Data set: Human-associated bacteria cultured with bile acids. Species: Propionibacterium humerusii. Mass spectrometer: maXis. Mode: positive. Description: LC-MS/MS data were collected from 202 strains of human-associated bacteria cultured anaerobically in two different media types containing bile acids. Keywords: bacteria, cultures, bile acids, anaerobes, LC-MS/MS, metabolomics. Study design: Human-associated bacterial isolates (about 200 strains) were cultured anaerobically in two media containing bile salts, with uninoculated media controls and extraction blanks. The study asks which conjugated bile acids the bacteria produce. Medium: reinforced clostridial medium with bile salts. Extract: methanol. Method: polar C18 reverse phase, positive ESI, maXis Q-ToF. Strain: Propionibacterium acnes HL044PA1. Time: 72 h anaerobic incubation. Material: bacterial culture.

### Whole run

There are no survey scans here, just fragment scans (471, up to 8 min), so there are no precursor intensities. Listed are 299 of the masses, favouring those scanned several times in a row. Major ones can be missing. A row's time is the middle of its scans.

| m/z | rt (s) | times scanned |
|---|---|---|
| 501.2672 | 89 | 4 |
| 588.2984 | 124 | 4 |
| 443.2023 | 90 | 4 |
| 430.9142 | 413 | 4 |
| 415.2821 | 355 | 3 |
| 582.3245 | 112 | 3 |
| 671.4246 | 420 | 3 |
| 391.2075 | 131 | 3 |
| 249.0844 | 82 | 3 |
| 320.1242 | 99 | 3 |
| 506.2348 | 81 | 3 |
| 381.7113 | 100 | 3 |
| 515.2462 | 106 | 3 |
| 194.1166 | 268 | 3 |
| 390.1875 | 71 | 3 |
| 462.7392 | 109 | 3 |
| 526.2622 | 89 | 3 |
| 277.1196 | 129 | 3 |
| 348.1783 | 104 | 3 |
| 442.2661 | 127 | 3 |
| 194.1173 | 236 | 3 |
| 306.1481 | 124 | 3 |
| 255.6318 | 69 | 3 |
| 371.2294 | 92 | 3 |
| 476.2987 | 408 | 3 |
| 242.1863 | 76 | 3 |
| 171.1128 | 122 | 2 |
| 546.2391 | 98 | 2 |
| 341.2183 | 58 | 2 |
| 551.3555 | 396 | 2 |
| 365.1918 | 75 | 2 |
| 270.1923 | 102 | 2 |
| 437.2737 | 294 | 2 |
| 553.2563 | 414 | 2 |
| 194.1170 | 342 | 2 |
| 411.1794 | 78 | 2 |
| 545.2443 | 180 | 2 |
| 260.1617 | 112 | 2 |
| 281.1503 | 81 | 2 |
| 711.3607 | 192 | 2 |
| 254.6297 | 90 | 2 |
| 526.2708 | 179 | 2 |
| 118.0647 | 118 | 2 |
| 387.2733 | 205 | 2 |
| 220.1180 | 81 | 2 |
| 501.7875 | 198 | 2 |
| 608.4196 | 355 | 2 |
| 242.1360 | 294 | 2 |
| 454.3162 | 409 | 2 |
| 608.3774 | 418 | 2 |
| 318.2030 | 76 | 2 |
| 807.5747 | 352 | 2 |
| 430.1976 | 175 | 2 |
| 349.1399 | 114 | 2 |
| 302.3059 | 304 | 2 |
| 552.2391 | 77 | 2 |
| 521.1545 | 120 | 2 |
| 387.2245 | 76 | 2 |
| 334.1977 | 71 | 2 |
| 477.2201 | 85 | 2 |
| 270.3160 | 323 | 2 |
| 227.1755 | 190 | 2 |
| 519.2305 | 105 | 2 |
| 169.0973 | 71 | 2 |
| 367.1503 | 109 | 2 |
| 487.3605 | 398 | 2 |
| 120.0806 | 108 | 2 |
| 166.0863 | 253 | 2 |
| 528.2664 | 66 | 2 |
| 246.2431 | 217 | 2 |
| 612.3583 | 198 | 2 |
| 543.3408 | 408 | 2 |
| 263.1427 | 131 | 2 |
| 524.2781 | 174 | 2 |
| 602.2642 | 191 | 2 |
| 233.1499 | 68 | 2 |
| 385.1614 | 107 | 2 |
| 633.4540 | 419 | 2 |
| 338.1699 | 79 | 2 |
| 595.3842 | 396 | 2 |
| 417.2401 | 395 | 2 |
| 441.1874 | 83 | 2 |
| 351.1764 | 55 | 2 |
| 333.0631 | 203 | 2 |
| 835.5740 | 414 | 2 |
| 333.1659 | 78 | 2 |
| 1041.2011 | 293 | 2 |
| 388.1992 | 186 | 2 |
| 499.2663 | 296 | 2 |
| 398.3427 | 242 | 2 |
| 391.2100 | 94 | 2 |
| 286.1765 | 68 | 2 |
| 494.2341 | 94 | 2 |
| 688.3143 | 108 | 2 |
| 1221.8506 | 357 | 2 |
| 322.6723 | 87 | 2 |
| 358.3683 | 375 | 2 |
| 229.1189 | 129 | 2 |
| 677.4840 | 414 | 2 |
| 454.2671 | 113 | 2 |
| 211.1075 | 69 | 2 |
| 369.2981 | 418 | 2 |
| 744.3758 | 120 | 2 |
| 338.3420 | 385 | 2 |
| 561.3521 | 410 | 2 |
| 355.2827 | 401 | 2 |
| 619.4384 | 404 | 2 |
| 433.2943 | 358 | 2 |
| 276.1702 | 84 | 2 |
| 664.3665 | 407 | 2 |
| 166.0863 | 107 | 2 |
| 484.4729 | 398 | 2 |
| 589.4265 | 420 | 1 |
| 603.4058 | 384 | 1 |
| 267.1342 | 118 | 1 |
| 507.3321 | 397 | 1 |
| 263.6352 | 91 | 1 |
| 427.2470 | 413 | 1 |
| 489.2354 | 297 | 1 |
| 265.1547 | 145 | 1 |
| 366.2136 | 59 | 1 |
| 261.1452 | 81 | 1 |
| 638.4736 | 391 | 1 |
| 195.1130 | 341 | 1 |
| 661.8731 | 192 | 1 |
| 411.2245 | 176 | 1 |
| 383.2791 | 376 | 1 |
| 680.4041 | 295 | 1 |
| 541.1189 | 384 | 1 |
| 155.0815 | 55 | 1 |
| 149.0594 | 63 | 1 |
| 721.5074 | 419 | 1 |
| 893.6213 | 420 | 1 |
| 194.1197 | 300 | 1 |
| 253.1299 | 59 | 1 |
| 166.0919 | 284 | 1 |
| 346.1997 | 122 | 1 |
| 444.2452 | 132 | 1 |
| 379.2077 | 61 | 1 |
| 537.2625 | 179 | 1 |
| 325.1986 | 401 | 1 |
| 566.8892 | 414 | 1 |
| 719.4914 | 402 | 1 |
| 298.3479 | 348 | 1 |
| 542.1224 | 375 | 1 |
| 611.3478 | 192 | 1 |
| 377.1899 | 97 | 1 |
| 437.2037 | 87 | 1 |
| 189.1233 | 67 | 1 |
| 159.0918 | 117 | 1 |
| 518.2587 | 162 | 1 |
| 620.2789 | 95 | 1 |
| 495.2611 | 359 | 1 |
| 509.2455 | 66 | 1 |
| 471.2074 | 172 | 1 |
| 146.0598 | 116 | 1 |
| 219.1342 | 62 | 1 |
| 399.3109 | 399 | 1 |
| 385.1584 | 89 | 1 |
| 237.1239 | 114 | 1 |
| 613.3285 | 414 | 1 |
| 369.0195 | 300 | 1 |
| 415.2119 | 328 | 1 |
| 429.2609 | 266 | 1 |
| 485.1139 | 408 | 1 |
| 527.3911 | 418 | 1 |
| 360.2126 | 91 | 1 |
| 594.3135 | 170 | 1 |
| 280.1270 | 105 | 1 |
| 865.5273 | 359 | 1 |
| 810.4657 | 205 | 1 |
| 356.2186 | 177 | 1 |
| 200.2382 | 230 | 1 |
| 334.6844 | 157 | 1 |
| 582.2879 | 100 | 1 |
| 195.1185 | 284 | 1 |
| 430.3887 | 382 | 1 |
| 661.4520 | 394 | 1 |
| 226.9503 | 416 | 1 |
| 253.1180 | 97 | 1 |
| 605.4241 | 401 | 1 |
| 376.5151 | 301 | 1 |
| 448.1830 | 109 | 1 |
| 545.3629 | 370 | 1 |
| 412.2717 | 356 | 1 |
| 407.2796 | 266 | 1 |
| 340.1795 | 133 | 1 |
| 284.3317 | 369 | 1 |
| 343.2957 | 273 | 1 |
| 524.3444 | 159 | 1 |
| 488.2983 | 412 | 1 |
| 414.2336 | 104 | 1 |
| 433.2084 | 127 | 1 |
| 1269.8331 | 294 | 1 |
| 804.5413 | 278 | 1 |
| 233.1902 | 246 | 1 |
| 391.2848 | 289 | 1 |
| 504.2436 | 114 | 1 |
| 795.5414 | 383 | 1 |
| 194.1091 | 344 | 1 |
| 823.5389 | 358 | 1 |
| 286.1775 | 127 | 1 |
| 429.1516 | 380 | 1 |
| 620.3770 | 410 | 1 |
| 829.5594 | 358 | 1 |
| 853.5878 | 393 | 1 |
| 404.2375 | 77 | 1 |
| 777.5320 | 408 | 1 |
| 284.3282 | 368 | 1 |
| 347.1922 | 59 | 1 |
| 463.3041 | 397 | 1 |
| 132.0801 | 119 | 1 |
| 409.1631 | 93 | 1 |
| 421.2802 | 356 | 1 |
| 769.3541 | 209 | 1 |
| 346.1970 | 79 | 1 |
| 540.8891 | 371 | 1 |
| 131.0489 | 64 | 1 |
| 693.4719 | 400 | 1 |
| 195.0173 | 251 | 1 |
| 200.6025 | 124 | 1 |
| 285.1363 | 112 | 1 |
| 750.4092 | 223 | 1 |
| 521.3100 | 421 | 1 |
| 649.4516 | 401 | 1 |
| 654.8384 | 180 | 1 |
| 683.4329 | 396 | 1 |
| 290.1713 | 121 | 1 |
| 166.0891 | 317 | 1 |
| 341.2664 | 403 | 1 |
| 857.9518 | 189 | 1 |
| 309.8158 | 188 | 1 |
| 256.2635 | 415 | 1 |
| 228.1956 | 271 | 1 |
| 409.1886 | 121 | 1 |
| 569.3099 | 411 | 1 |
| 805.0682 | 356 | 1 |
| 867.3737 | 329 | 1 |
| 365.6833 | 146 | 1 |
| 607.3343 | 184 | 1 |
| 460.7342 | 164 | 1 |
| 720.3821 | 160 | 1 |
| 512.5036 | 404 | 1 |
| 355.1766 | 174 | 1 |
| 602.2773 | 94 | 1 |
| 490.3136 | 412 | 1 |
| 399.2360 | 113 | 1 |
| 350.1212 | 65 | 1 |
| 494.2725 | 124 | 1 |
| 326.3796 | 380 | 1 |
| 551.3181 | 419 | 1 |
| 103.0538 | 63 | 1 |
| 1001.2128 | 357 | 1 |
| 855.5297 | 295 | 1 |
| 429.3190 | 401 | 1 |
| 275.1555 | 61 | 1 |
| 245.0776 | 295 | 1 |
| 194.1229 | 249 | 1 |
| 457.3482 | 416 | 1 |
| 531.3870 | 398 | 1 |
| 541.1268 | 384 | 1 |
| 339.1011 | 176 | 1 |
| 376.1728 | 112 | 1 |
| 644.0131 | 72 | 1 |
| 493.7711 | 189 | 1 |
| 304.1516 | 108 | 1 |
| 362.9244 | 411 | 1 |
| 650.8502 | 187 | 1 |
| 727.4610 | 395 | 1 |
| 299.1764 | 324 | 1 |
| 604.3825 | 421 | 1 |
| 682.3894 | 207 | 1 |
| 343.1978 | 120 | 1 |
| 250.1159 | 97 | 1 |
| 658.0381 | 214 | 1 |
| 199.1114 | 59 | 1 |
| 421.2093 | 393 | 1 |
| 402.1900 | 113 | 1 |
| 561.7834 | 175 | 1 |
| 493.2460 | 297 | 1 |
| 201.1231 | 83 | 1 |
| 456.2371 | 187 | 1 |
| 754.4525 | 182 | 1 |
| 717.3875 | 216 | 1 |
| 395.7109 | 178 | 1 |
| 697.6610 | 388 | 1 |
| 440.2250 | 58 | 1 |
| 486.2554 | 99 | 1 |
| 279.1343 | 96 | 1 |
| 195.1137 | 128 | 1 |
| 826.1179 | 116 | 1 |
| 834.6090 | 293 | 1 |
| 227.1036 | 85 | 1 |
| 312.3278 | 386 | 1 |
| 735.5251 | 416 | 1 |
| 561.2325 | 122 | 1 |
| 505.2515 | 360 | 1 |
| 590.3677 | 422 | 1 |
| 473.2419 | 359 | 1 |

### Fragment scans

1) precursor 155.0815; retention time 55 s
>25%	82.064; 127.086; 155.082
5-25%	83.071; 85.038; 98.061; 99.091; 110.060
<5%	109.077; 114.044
[M+H]+ of C7H10N2O2; probably Cyclo-prolylglycine, O=C1NCC(=O)N2CCCC12 or a near isomer. Class: Carboxylic acids and derivatives.
Peaks:
82.064 = C5H8N+
98.061 = C5H8NO+
99.091 = C5H11N2+
109.077 = C6H9N2+
110.060 = C6H8NO+
127.086 = C6H11N2O+
155.082 = C7H11N2O2+ (precursor)

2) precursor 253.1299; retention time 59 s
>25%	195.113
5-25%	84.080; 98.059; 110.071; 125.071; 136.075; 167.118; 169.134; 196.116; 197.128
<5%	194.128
Tentatively Pro-His, O=C(O)C(Cc1cnc[nH]1)NC(=O)C1CCCN1 or a related isomer (C11H16N4O3, [M+H]+). A better scan would help confirm this.
Peaks:
84.080 = C5H10N+
98.059 = C5H8NO+
110.071 = C5H8N3+
125.071 = C6H9N2O+
136.075 = C8H10NO+
167.118 = C9H15N2O+
169.134 = C9H17N2O+
194.128 = C10H16N3O+
195.113 = C10H15N2O2+
197.128 = C10H17N2O2+
Chance of each structure for C11H16N4O3 [M+H]+:
Pro-His, O=C(O)C(Cc1cnc[nH]1)NC(=O)C1CCCN1 0.28
Histidylproline, NC(Cc1c[nH]cn1)C(=O)N1CCCC1C(=O)O 0.05
not listed 0.67

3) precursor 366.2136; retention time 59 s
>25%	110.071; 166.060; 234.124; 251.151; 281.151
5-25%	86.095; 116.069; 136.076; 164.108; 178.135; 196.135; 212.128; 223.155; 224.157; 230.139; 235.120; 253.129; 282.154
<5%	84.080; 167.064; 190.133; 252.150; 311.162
Tentatively CCC(C)C(N)C(=O)NC(Cc1cnc[nH]1)C(=O)N1CCCC1C(=O)O or a related isomer (C17H27N5O4, [M+H]+).
Peaks:
84.080 = C5H10N+
110.071 = C5H8N3+
136.076 = C8H10NO+
190.133 = C11H16N3+
212.128 = C11H18NO3+
223.155 = C11H19N4O+
234.124 = C12H16N3O2+
235.120 = C11H15N4O2+
251.151 = C12H19N4O2+
252.150 = C16H18N3+
253.129 = C11H17N4O3+
281.151 = C14H21N2O4+

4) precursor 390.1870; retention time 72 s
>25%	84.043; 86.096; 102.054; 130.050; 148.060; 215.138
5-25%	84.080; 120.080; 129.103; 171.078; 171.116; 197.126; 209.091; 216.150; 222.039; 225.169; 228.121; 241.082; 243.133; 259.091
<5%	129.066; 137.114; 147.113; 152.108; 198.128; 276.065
Tentatively Leu-Glu-Glu, CC(C)CC(N)C(=O)NC(CCC(=O)O)C(=O)NC(CCC(=O)O)C(=O)O or a related isomer (C16H27N3O8, [M+H]+). Class: Polypeptides.
Peaks:
84.080 = C5H10N+
86.096 = C5H12N+
102.054 = C4H8NO2+
120.080 = C8H10N+
129.066 = C5H9N2O2+
129.103 = C6H13N2O+
130.050 = C5H8NO3+
147.113 = C6H15N2O2+
148.060 = C5H10NO4+
171.116 = C13H15+
209.091 = C10H13N2O3+
215.138 = C10H19N2O3+
216.150 = C13H18N3+
241.082 = C10H13N2O5+
243.133 = C11H19N2O4+
Chance of each structure for C16H27N3O8 [M+H]+:
Leu-Glu-Glu, CC(C)CC(N)C(=O)NC(CCC(=O)O)C(=O)NC(CCC(=O)O)C(=O)O 0.40
Ile-Glu-Glu, CCC(C)C(N)C(=O)NC(CCC(=O)O)C(=O)NC(CCC(=O)O)C(=O)O 0.06
not listed 0.54

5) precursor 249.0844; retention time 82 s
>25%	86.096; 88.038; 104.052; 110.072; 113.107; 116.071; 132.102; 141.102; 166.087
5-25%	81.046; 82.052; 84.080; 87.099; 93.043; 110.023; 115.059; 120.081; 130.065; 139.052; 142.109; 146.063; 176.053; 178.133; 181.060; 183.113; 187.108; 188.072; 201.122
C10H14N2NaO4+; most likely C10H14N2O4 as [M+Na]+. No structure assigned. A better scan would help confirm this.
Peaks:
84.080 = C5H10N+
86.096 = C5H12N+
110.023 = C5H4NO2+
113.107 = C6H13N2+
116.071 = C5H10NO2+
120.081 = C8H10N+
130.065 = C9H8N+
141.102 = C7H13N2O+
181.060 = C8H9N2O3+
Chance of each structure for C10H14N2O4 [M+Na]+:
Carbidopa, CC(Cc1ccc(O)c(O)c1)(NN)C(=O)O 0.28
Porphobilinogen, NCc1[nH]cc(CCC(=O)O)c1CC(=O)O 0.08
not listed 0.64

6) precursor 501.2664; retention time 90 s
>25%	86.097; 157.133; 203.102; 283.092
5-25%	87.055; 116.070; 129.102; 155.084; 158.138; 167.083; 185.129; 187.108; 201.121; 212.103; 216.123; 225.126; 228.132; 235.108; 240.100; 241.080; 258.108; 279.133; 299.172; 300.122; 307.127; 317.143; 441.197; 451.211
C21H37N6O8+; most likely C21H36N6O8 as [M+H]+. No structure assigned.
Peaks:
86.097 = C5H12N+
87.055 = C3H7N2O+
116.070 = C5H10NO2+
129.102 = C6H13N2O+
157.133 = C8H17N2O+
185.129 = C9H17N2O2+
187.108 = C8H15N2O3+
203.102 = C8H15N2O4+
212.103 = C9H14N3O3+
228.132 = C8H16N6O2+•
235.108 = C12H15N2O3+
258.108 = C10H16N3O5+
279.133 = C14H19N2O4+
283.092 = C12H15N2O6+
299.172 = C13H23N4O4+
300.122 = C14H20O7+•
317.143 = C7H21N6O8+
441.197 = C19H29N4O8+

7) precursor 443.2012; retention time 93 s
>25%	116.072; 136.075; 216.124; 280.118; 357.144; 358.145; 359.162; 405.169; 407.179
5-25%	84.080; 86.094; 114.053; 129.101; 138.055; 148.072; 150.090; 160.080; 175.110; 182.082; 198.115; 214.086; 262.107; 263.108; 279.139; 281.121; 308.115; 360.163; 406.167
C20H31N2O9+; most likely C20H30N2O9 as [M+H]+. No structure assigned.
Peaks:
84.080 = C5H10N+
136.075 = C8H10NO+
138.055 = C7H8NO2+
150.090 = C9H12NO+
182.082 = C9H12NO3+
198.115 = C13H14N2+•
214.086 = C13H12NO2+
216.124 = C10H18NO4+
262.107 = C14H16NO4+
263.108 = C18H15O2+
279.139 = C19H19O2+
280.118 = C14H18NO5+
308.115 = C18H16N2O3+•
357.144 = C19H21N2O5+
Chance of each structure for C20H30N2O9 [M+H]+:
CC(C)C(NC(=O)C(Cc1ccc(O)cc1)NCC(=O)C(O)C(O)C(O)CO)C(=O)O (in silico) 0.06
CC(C)C(NC(=O)C(Cc1ccc(O)cc1)NCC1(O)OC(CO)C(O)C1O)C(=O)O (in silico) 0.05
not listed 0.89

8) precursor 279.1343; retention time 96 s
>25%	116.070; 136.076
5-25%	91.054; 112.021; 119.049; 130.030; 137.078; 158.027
[M+H]+ of C14H18N2O4. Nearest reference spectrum tyrosyl-proline, NC(Cc1ccc(O)cc1)C(=O)N1CCCC1C(=O)O; the fit is partial, so an isomer is as likely. Belongs to Carboxylic acids and derivatives.
Peaks:
91.054 = C7H7+
116.070 = C5H10NO2+
119.049 = C8H7O+
136.076 = C8H10NO+

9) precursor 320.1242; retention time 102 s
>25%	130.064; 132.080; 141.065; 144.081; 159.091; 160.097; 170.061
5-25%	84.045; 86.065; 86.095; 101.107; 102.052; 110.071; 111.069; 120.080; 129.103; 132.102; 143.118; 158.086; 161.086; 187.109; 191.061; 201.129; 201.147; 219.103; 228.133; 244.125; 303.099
[M+H]+ of C15H17N3O5; probably Tryptophyl-Aspartate, NC(Cc1c[nH]c2ccccc12)C(=O)NC(CC(=O)O)C(=O)O or a near isomer. Class: Carboxylic acids and derivatives.
Peaks:
84.045 = C4H6NO+
101.107 = C5H13N2+
110.071 = C5H8N3+
120.080 = C8H10N+
129.103 = C6H13N2O+
130.064 = C9H8N+
132.080 = C9H10N+
141.065 = C6H9N2O2+
144.081 = C10H10N+
159.091 = C10H11N2+
170.061 = C11H8NO+
191.061 = C13H7N2+
303.099 = C15H15N2O5+

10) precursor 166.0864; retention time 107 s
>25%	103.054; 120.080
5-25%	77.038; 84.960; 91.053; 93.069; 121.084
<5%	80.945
Likely Phenylalanine, NC(Cc1ccccc1)C(=O)O (C9H11NO2, [M+H]+). Class: Carboxylic acids and derivatives. A better scan would help confirm this.
Peaks:
77.038 = C6H5+ phenyl
91.053 = C7H7+ benzyl/tropylium
93.069 = C7H9+
103.054 = C8H7+
120.080 = C8H10N+ phenylalanine immonium
Chance of each structure for C9H11NO2 [M+H]+:
Phenylalanine, NC(Cc1ccccc1)C(=O)O 0.85
not listed 0.15

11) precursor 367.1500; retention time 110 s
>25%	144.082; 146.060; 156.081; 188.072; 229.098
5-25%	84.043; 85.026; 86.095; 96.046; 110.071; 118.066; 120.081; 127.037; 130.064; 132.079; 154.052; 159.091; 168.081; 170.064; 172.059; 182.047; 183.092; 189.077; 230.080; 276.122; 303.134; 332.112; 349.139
[M+H]+ of C17H22N2O7; best candidate, uncertain: 1-beta-D-Glucopyranosyl-L-tryptophan, NC(Cc1cn(C2OC(CO)C(O)C(O)C2O)c2ccccc12)C(=O)O. Class: Nucleoside and nucleotide analogues.
Peaks:
118.066 = C8H8N+
120.081 = C8H10N+
130.064 = C9H8N+
146.060 = C9H8NO+
156.081 = C11H10N+
159.091 = C10H11N2+
168.081 = C12H10N+
172.059 = C7H10NO4+
183.092 = C12H11N2+
229.098 = C13H13N2O2+
230.080 = C13H12NO3+
276.122 = C15H18NO4+
303.134 = C16H19N2O4+
332.112 = C17H18NO6+
349.139 = C17H21N2O6+
Chance of each structure for C17H22N2O7 [M+H]+:
1-beta-D-Glucopyranosyl-L-tryptophan, NC(Cc1cn(C2OC(CO)C(O)C(O)C2O)c2ccccc12)C(=O)O 0.68
Tryptophan 2-C-mannoside, NC(Cc1c(C2OC(CO)C(O)C(O)C2O)[nH]c2ccccc12)C(=O)O 0.09
not listed 0.23

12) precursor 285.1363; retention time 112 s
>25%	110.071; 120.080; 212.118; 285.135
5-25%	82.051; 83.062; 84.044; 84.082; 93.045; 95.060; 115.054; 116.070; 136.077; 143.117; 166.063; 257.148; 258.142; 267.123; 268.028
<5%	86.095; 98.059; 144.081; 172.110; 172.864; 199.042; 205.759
Tentatively CYCLO(-HIS-PHE), O=C1NC(Cc2cnc[nH]2)C(=O)NC1Cc1ccccc1 or a related isomer (C15H16N4O2, [M+H]+). Class: Carboxylic acids and derivatives.
Peaks:
84.044 = C4H6NO+
93.045 = C5H5N2+
95.060 = C5H7N2+
110.071 = C5H8N3+
115.054 = C9H7+
116.070 = C5H10NO2+
120.080 = C8H10N+
144.081 = C10H10N+
212.118 = C13H14N3+
267.123 = C15H15N4O+
285.135 = C15H17N4O2+ (precursor)

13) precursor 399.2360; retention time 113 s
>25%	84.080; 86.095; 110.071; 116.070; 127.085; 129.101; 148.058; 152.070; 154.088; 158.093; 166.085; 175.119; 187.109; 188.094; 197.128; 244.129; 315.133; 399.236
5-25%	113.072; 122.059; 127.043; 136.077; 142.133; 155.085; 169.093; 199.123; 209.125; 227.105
Tentatively CC(C)CC(NC(=O)C1CCC(=O)N1)C(=O)NC(CCCN=C(N)N)C(=O)O or a related isomer (C17H30N6O5, [M+H]+). A better scan would help confirm this.
Peaks:
84.080 = C5H10N+
110.071 = C5H8N3+
113.072 = C5H9N2O+
116.070 = C5H10NO2+
122.059 = C5H6N4+•
127.043 = C9H5N+•
152.070 = C8H10NO2+
155.085 = C12H11+
158.093 = C6H12N3O2+
166.085 = C7H10N4O+•
175.119 = C6H15N4O2+
187.109 = C11H13N3+•
188.094 = C11H12N2O+•
197.128 = C10H17N2O2+
199.123 = C13H15N2+
209.125 = C6H17N4O4+
244.129 = C10H18N3O4+
399.236 = C17H31N6O5+ (precursor)
Chance of each structure for C17H30N6O5 [M+H]+:
CC(C)CC(NC(=O)C1CCC(=O)N1)C(=O)NC(CCCN=C(N)N)C(=O)O 0.31
Pyroglutamylisoleucylarginine, CCC(C)C(NC(=O)C1CCC(=O)N1)C(=O)NC(CCCN=C(N)N)C(=O)O 0.11
not listed 0.58

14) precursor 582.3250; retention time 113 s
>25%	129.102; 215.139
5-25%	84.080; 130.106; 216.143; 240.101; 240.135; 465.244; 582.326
C26H44N7O8+; most likely C26H43N7O8 as [M+H]+. No structure assigned. Class: Polypeptides.
Peaks:
84.080 = C5H10N+
129.102 = C6H13N2O+
215.139 = C10H19N2O3+
240.135 = C11H18N3O3+
465.244 = C21H33N6O6+
582.326 = C26H44N7O8+ (precursor)

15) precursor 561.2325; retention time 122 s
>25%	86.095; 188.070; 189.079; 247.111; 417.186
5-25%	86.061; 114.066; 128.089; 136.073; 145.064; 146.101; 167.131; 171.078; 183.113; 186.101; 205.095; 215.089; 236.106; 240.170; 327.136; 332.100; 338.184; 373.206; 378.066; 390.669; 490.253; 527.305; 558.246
Tentatively phosphoramidon, CC(C)CC(NP(=O)(O)OC1OC(C)C(O)C(O)C1O)C(=O)NC(Cc1c[nH]c2ccccc12)C(=O)O or a related isomer (C23H34N3O10P, [M+NH4]+).
Peaks:
114.066 = C4H8N3O+
171.078 = C5H16O4P+
186.101 = C11H12N3+
188.070 = C11H10NO2+
236.106 = C16H14NO+
240.170 = C12H22N3O2+
327.136 = C16H24O5P+
332.100 = C12H19N3O6P+

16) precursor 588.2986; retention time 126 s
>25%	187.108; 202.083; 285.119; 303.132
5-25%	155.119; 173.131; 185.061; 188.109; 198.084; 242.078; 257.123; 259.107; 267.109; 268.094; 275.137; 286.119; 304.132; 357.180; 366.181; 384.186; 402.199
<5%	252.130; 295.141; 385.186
C24H42N7O10+; most likely C24H41N7O10 as [M+H]+. No structure assigned. Class: Carboxylic acids and derivatives.
Peaks:
155.119 = C8H15N2O+
187.108 = C8H15N2O3+
252.130 = C7H18N5O5+
259.107 = C14H15N2O3+
267.109 = C11H15N4O4+
268.094 = C12H10N7O+
286.119 = C15H16N3O3+
304.132 = C20H18NO2+
366.181 = C21H24N3O3+
385.186 = C19H29O8+
402.199 = C16H28N5O7+

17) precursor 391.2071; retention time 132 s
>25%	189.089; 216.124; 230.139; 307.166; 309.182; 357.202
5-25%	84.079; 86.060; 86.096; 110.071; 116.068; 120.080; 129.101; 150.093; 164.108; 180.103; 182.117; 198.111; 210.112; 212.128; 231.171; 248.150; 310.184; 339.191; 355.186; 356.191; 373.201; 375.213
C17H31N2O8+; most likely C17H30N2O8 as [M+H]+. No structure assigned. Class: Carboxylic acids and derivatives. A better scan would help confirm this.
Peaks:
86.060 = C4H8NO+
86.096 = C5H12N+
120.080 = C8H10N+
180.103 = C10H14NO2+
182.117 = C10H16NO2+
198.111 = C10H16NO3+
210.112 = C11H16NO3+
212.128 = C11H18NO3+
216.124 = C10H18NO4+
230.139 = C11H20NO4+
231.171 = C11H23N2O3+
248.150 = C11H22NO5+
307.166 = C16H23N2O4+
309.182 = C16H25N2O4+
355.186 = C17H27N2O6+
Chance of each structure for C17H30N2O8 [M+H]+:
CC(C)CC(NCC(=O)C(O)C(O)C(O)CO)C(=O)N1CCCC1C(=O)O (in silico) 0.16
not listed 0.84

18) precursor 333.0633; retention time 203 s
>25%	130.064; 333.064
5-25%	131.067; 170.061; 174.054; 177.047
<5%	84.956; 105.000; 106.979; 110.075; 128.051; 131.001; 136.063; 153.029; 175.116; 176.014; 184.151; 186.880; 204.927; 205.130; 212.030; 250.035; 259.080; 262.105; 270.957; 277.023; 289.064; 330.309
[M+Na]+ of C12H14N4O4S; probably Sulfadimethoxine, COc1cc(NS(=O)(=O)c2ccc(N)cc2)nc(OC)n1 or a near isomer. This ion alone may not settle the call.
Peaks:
105.000 = C3H5O2S+
106.979 = C2H3O3S+
130.064 = C9H8N+
153.029 = C6H5N2O3+
174.054 = C10H8NO2+
177.047 = C9H9N2S+
259.080 = C10H12N4NaO3+
333.064 = C12H14N4NaO4S+ (precursor)

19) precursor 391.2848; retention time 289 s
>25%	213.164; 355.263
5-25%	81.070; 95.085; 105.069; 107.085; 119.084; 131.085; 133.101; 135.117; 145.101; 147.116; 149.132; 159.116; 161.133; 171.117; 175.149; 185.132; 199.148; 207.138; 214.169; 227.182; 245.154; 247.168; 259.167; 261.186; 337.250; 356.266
cholic acid, C24H40O5, [M+H-H2O]+, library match (level 2). SMILES CC(CCC(=O)O)C1CCC2C3C(O)CC4CC(O)CCC4(C)C3CC(O)C12C. Class: Lipids and lipid-like molecules / Steroids and steroid derivatives.
Peaks:
131.085 = C10H11+
133.101 = C10H13+
135.117 = C10H15+
145.101 = C11H13+
147.116 = C11H15+
149.132 = C11H17+
159.116 = C12H15+
161.133 = C12H17+
171.117 = C13H15+
175.149 = C13H19+
185.132 = C14H17+
199.148 = C15H19+
207.138 = C13H19O2+
213.164 = C16H21+
245.154 = C16H21O2+
247.168 = C16H23O2+
261.186 = C17H25O2+
337.250 = C24H33O+
355.263 = C24H35O2+

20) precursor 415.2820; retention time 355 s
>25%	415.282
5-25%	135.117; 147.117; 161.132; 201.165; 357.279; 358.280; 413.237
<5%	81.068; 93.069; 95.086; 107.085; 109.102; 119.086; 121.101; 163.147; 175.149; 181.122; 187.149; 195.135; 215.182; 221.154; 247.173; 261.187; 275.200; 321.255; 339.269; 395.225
ChenoDeoxyCholic acid, CC(CCC(=O)O)C1CCC2C3C(O)CC4CC(O)CCC4(C)C3CCC12C or a close isomer (C24H40O4, [M+Na]+). Class: Steroids and steroid derivatives.
Peaks:
95.086 = C7H11+
107.085 = C8H11+
109.102 = C8H13+
119.086 = C9H11+
121.101 = C9H13+
135.117 = C10H15+
147.117 = C11H15+
161.132 = C12H17+
163.147 = C12H19+
175.149 = C13H19+
181.122 = C11H17O2+
187.149 = C14H19+
195.135 = C10H20NaO2+
221.154 = C14H21O2+
275.200 = C18H27O2+
339.269 = C24H35O+
357.279 = C24H37O2+
415.282 = C24H40NaO4+ (precursor)

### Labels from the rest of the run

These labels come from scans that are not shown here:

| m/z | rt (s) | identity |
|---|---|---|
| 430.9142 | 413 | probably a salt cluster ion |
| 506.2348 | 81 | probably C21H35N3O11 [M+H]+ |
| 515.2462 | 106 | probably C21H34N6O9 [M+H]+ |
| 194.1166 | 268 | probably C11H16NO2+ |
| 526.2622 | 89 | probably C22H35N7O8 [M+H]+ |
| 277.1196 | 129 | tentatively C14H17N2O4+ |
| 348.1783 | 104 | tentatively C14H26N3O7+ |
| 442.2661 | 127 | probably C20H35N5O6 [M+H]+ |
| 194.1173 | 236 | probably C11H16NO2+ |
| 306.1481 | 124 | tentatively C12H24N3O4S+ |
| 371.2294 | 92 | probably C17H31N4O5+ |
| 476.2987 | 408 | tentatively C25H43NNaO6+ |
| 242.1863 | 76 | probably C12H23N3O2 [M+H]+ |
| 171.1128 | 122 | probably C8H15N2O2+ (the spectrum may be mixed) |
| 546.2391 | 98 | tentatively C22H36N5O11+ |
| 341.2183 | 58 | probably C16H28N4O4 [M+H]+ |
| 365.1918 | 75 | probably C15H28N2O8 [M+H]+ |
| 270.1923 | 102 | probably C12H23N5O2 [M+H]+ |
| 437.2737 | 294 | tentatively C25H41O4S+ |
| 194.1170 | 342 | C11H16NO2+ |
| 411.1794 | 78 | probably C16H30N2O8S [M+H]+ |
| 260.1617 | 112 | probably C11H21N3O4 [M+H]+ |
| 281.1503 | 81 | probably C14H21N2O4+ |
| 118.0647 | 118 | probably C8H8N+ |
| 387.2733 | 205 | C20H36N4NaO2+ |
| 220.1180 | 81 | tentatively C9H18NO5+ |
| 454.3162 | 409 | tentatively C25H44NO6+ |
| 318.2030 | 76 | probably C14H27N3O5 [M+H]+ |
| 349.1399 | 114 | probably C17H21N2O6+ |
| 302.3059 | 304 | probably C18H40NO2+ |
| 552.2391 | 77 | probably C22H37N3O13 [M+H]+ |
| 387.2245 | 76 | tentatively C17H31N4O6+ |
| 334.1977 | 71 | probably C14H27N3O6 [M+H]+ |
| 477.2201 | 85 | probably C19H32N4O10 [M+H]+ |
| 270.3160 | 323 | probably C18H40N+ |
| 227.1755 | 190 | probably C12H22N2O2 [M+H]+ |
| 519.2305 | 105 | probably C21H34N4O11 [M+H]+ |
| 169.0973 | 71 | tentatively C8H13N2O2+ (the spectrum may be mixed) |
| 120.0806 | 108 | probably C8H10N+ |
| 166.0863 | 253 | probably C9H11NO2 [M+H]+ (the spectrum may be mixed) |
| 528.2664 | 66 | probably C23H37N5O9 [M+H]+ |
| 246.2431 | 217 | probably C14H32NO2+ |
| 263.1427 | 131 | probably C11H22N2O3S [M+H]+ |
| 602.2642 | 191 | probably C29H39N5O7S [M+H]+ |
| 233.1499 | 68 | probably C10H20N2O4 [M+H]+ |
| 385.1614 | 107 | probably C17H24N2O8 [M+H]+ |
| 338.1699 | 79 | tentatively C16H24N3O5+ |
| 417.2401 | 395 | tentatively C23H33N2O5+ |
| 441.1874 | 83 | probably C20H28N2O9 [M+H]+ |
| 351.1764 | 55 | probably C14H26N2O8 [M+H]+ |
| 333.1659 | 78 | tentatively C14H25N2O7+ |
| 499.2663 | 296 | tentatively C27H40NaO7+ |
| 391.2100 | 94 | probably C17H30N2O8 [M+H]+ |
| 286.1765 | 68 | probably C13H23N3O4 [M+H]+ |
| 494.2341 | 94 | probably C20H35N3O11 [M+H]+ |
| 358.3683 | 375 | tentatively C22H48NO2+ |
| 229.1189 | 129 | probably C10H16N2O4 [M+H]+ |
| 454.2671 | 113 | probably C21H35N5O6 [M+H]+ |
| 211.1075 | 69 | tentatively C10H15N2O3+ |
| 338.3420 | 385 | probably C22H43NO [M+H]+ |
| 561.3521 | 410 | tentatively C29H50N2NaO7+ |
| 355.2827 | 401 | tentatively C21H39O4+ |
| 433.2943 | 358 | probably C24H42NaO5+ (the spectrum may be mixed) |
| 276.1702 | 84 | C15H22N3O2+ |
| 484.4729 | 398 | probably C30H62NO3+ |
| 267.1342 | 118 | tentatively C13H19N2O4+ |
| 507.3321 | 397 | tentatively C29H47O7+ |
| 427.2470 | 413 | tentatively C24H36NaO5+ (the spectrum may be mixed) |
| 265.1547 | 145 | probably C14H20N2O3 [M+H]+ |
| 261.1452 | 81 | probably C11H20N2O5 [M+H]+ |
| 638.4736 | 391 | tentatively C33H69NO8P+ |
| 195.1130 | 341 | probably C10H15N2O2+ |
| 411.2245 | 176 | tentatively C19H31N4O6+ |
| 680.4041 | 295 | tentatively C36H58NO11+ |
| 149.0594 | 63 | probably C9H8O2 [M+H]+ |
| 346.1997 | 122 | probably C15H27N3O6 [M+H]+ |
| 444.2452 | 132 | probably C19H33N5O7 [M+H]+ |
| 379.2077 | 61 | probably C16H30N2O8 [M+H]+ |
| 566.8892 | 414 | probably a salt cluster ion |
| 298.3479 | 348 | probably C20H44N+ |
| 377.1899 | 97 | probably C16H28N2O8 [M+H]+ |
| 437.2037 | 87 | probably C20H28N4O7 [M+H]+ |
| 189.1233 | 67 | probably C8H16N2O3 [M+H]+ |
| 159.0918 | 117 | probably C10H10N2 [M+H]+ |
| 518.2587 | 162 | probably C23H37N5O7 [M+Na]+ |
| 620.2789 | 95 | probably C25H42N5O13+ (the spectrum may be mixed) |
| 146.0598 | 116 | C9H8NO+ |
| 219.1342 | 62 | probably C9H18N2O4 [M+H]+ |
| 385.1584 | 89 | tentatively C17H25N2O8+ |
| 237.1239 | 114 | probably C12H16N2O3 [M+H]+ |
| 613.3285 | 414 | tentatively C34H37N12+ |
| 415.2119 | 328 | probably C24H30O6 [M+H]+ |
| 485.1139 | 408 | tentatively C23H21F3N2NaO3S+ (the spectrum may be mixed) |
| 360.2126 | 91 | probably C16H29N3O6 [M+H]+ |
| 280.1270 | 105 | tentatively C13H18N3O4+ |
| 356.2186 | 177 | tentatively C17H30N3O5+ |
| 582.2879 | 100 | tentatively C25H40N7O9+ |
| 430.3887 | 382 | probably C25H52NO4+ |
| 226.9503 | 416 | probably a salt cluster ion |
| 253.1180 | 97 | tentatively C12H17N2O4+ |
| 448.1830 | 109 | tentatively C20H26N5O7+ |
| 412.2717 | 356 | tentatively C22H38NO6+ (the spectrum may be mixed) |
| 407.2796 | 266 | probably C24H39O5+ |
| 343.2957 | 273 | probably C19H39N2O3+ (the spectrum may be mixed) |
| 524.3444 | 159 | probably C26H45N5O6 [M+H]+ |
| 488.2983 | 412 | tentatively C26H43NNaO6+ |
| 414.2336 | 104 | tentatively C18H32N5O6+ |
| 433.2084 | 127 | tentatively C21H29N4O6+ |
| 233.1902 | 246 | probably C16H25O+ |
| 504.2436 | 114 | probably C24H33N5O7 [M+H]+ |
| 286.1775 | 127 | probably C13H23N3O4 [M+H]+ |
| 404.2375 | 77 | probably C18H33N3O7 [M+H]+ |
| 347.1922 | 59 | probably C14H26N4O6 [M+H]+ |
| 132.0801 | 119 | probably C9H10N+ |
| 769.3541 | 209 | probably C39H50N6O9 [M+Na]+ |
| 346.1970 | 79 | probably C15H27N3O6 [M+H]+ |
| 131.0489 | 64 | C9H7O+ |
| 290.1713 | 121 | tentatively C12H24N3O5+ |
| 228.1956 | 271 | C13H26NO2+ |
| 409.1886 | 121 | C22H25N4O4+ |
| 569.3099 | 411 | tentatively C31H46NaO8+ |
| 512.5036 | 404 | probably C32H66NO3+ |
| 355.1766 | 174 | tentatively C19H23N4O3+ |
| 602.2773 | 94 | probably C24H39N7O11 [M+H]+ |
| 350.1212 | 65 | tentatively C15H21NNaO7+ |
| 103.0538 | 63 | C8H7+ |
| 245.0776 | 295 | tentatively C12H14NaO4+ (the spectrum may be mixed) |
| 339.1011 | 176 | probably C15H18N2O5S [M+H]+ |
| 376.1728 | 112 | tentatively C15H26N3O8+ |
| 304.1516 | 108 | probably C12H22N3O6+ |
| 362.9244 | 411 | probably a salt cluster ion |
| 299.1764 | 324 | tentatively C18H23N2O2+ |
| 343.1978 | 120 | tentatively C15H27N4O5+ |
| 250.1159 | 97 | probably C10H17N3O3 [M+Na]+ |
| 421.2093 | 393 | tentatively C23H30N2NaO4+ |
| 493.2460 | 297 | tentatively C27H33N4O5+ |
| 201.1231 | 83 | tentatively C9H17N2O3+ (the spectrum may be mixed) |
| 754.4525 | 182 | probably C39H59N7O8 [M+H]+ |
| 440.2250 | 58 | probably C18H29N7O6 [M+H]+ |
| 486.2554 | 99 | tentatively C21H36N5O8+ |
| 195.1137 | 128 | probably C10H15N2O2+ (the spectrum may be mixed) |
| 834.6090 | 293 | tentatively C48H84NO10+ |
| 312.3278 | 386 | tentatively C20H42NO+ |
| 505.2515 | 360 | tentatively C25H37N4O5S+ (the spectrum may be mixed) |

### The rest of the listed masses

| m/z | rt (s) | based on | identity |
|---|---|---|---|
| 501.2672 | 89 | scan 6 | probably C21H36N6O8 [M+H]+ |
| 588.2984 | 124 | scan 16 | probably C24H41N7O10 [M+H]+ |
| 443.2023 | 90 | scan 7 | probably C20H30N2O9 [M+H]+ |
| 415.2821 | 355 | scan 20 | ChenoDeoxyCholic acid or an isomer, C24H40O4 [M+Na]+ |
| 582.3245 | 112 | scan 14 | probably C26H43N7O8 [M+H]+ |
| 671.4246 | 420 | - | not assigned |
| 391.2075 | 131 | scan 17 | probably C17H30N2O8 [M+H]+ |
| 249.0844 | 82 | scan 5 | probably C10H14N2O4 [M+Na]+ |
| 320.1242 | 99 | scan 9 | likely Tryptophyl-Aspartate or an isomer, C15H17N3O5 [M+H]+ |
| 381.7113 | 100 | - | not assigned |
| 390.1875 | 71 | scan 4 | tentatively Leu-Glu-Glu or an isomer, C16H27N3O8 [M+H]+ |
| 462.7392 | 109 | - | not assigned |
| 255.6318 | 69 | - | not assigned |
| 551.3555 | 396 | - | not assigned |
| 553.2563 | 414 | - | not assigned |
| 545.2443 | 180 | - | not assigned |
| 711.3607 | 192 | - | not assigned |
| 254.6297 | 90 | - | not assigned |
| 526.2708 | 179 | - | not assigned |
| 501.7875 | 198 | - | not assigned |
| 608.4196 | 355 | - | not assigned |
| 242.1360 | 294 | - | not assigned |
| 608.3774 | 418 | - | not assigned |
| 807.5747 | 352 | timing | probably [2M+Na]+ of the molecule that gives 415.2821 (ChenoDeoxyCholic acid or an isomer) |
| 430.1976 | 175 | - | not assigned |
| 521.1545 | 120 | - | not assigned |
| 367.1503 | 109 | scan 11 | tentatively 1-beta-D-Glucopyranosyl-L-tryptophan, C17H22N2O7 [M+H]+ |
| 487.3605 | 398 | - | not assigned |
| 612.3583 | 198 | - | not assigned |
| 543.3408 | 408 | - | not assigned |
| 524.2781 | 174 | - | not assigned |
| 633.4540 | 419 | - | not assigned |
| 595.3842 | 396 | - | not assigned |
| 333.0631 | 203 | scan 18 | likely Sulfadimethoxine or an isomer, C12H14N4O4S [M+Na]+, often an added standard |
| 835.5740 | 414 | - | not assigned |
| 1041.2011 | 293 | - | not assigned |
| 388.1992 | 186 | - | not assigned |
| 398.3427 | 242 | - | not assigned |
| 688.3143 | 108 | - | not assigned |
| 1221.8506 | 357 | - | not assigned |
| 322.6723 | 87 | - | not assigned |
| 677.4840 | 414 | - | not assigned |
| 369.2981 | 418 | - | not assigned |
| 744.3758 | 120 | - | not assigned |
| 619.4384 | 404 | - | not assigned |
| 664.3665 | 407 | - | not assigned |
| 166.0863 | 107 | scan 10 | likely Phenylalanine, C9H11NO2 [M+H]+ |
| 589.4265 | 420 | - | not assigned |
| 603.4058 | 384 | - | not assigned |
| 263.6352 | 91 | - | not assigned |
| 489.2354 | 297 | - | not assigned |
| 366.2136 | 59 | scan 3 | tentatively CCC(C)C(N)C(=O)NC(Cc1cnc[nH]1)C(=O)N1CCCC1C(=O)O or an isomer, C17H27N5O4 [M+H]+ |
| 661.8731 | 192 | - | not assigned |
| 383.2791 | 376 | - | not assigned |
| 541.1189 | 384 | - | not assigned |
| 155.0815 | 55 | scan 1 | likely Cyclo-prolylglycine or an isomer, C7H10N2O2 [M+H]+ |
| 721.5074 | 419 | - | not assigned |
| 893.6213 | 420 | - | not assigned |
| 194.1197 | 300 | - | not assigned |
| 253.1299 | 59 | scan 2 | tentatively Pro-His or an isomer, C11H16N4O3 [M+H]+ |
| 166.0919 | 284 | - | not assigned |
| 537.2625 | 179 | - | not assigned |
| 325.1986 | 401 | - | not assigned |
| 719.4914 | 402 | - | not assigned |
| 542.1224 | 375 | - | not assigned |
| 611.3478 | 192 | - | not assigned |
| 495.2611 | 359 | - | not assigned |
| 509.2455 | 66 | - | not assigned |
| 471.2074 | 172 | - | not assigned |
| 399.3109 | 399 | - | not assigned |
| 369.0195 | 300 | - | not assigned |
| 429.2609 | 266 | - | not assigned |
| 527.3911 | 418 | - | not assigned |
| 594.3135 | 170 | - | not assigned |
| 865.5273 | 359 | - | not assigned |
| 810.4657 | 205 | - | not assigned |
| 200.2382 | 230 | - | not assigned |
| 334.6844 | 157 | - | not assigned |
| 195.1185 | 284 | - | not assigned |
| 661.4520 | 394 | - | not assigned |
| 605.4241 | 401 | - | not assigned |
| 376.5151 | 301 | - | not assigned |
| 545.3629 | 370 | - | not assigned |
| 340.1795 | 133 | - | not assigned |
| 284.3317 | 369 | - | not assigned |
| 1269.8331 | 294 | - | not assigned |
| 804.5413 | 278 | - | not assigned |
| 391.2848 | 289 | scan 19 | putatively cholic acid, C24H40O5 [M+H-H2O]+ |
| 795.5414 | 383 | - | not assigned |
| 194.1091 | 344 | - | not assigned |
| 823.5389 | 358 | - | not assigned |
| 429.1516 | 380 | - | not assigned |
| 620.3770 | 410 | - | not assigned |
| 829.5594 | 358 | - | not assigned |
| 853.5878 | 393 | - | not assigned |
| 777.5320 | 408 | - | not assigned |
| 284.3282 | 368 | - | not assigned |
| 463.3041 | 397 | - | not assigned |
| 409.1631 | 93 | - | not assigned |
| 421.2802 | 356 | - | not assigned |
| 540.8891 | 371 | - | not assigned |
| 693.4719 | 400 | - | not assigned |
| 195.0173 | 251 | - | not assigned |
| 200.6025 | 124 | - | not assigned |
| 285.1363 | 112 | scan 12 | tentatively CYCLO(-HIS-PHE) or an isomer, C15H16N4O2 [M+H]+ |
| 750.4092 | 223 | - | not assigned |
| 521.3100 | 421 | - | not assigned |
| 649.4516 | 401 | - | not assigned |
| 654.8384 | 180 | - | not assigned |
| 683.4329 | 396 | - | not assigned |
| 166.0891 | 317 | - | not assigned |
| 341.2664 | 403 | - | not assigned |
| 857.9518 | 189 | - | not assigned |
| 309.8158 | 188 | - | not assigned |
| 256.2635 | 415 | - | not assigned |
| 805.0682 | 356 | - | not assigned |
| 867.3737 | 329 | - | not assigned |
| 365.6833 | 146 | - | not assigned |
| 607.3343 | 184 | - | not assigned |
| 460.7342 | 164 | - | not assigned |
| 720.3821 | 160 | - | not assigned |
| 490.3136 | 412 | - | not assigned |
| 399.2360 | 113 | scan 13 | tentatively CC(C)CC(NC(=O)C1CCC(=O)N1)C(=O)NC(CCCN=C(N)N)C(=O)O or an isomer, C17H30N6O5 [M+H]+ |
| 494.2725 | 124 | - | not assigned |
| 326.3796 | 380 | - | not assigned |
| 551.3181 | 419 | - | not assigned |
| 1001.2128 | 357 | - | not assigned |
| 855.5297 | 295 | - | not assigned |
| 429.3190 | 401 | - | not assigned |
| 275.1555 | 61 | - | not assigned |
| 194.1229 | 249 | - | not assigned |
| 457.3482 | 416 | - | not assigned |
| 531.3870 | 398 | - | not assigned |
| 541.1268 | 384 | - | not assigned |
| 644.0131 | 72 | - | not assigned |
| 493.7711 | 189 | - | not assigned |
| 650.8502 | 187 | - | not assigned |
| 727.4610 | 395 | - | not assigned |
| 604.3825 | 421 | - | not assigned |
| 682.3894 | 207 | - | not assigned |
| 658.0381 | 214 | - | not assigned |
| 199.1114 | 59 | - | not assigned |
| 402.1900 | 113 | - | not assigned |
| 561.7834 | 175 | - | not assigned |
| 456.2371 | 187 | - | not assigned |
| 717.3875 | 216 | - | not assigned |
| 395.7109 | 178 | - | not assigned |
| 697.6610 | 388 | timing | probably [2M+Na]+ of the molecule that gives 338.3420 (C22H43NO) |
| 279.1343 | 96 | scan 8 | tentatively tyrosyl-proline or an isomer, C14H18N2O4 [M+H]+ |
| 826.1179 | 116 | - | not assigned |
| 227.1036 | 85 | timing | probably [M+H]+ of the molecule that gives 249.0844 (C10H14N2O4) |
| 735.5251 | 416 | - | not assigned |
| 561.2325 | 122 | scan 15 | tentatively phosphoramidon or an isomer, C23H34N3O10P [M+NH4]+ |
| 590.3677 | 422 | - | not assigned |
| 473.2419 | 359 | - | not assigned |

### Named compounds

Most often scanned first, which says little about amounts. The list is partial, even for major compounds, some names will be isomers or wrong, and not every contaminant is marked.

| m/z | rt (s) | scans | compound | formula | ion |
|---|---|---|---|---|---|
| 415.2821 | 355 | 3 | ChenoDeoxyCholic acid or an isomer | C24H40O4 | [M+Na]+ |
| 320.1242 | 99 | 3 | likely Tryptophyl-Aspartate or an isomer | C15H17N3O5 | [M+H]+ |
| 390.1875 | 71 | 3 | tentatively Leu-Glu-Glu or an isomer | C16H27N3O8 | [M+H]+ |
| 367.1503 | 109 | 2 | tentatively 1-beta-D-Glucopyranosyl-L-tryptophan | C17H22N2O7 | [M+H]+ |
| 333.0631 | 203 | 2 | likely Sulfadimethoxine or an isomer, often an added standard | C12H14N4O4S | [M+Na]+ |
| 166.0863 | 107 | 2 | likely Phenylalanine | C9H11NO2 | [M+H]+ |
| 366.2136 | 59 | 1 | tentatively CCC(C)C(N)C(=O)NC(Cc1cnc[nH]1)C(=O)N1CCCC1C(=O)O or an isomer | C17H27N5O4 | [M+H]+ |
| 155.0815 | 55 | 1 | likely Cyclo-prolylglycine or an isomer | C7H10N2O2 | [M+H]+ |
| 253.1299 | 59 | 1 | tentatively Pro-His or an isomer | C11H16N4O3 | [M+H]+ |
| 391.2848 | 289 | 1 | putatively cholic acid | C24H40O5 | [M+H-H2O]+ |
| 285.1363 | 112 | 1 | tentatively CYCLO(-HIS-PHE) or an isomer | C15H16N4O2 | [M+H]+ |
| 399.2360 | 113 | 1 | tentatively CC(C)CC(NC(=O)C1CCC(=O)N1)C(=O)NC(CCCN=C(N)N)C(=O)O or an isomer | C17H30N6O5 | [M+H]+ |
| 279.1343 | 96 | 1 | tentatively tyrosyl-proline or an isomer | C14H18N2O4 | [M+H]+ |
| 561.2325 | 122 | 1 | tentatively phosphoramidon or an isomer | C23H34N3O10P | [M+NH4]+ |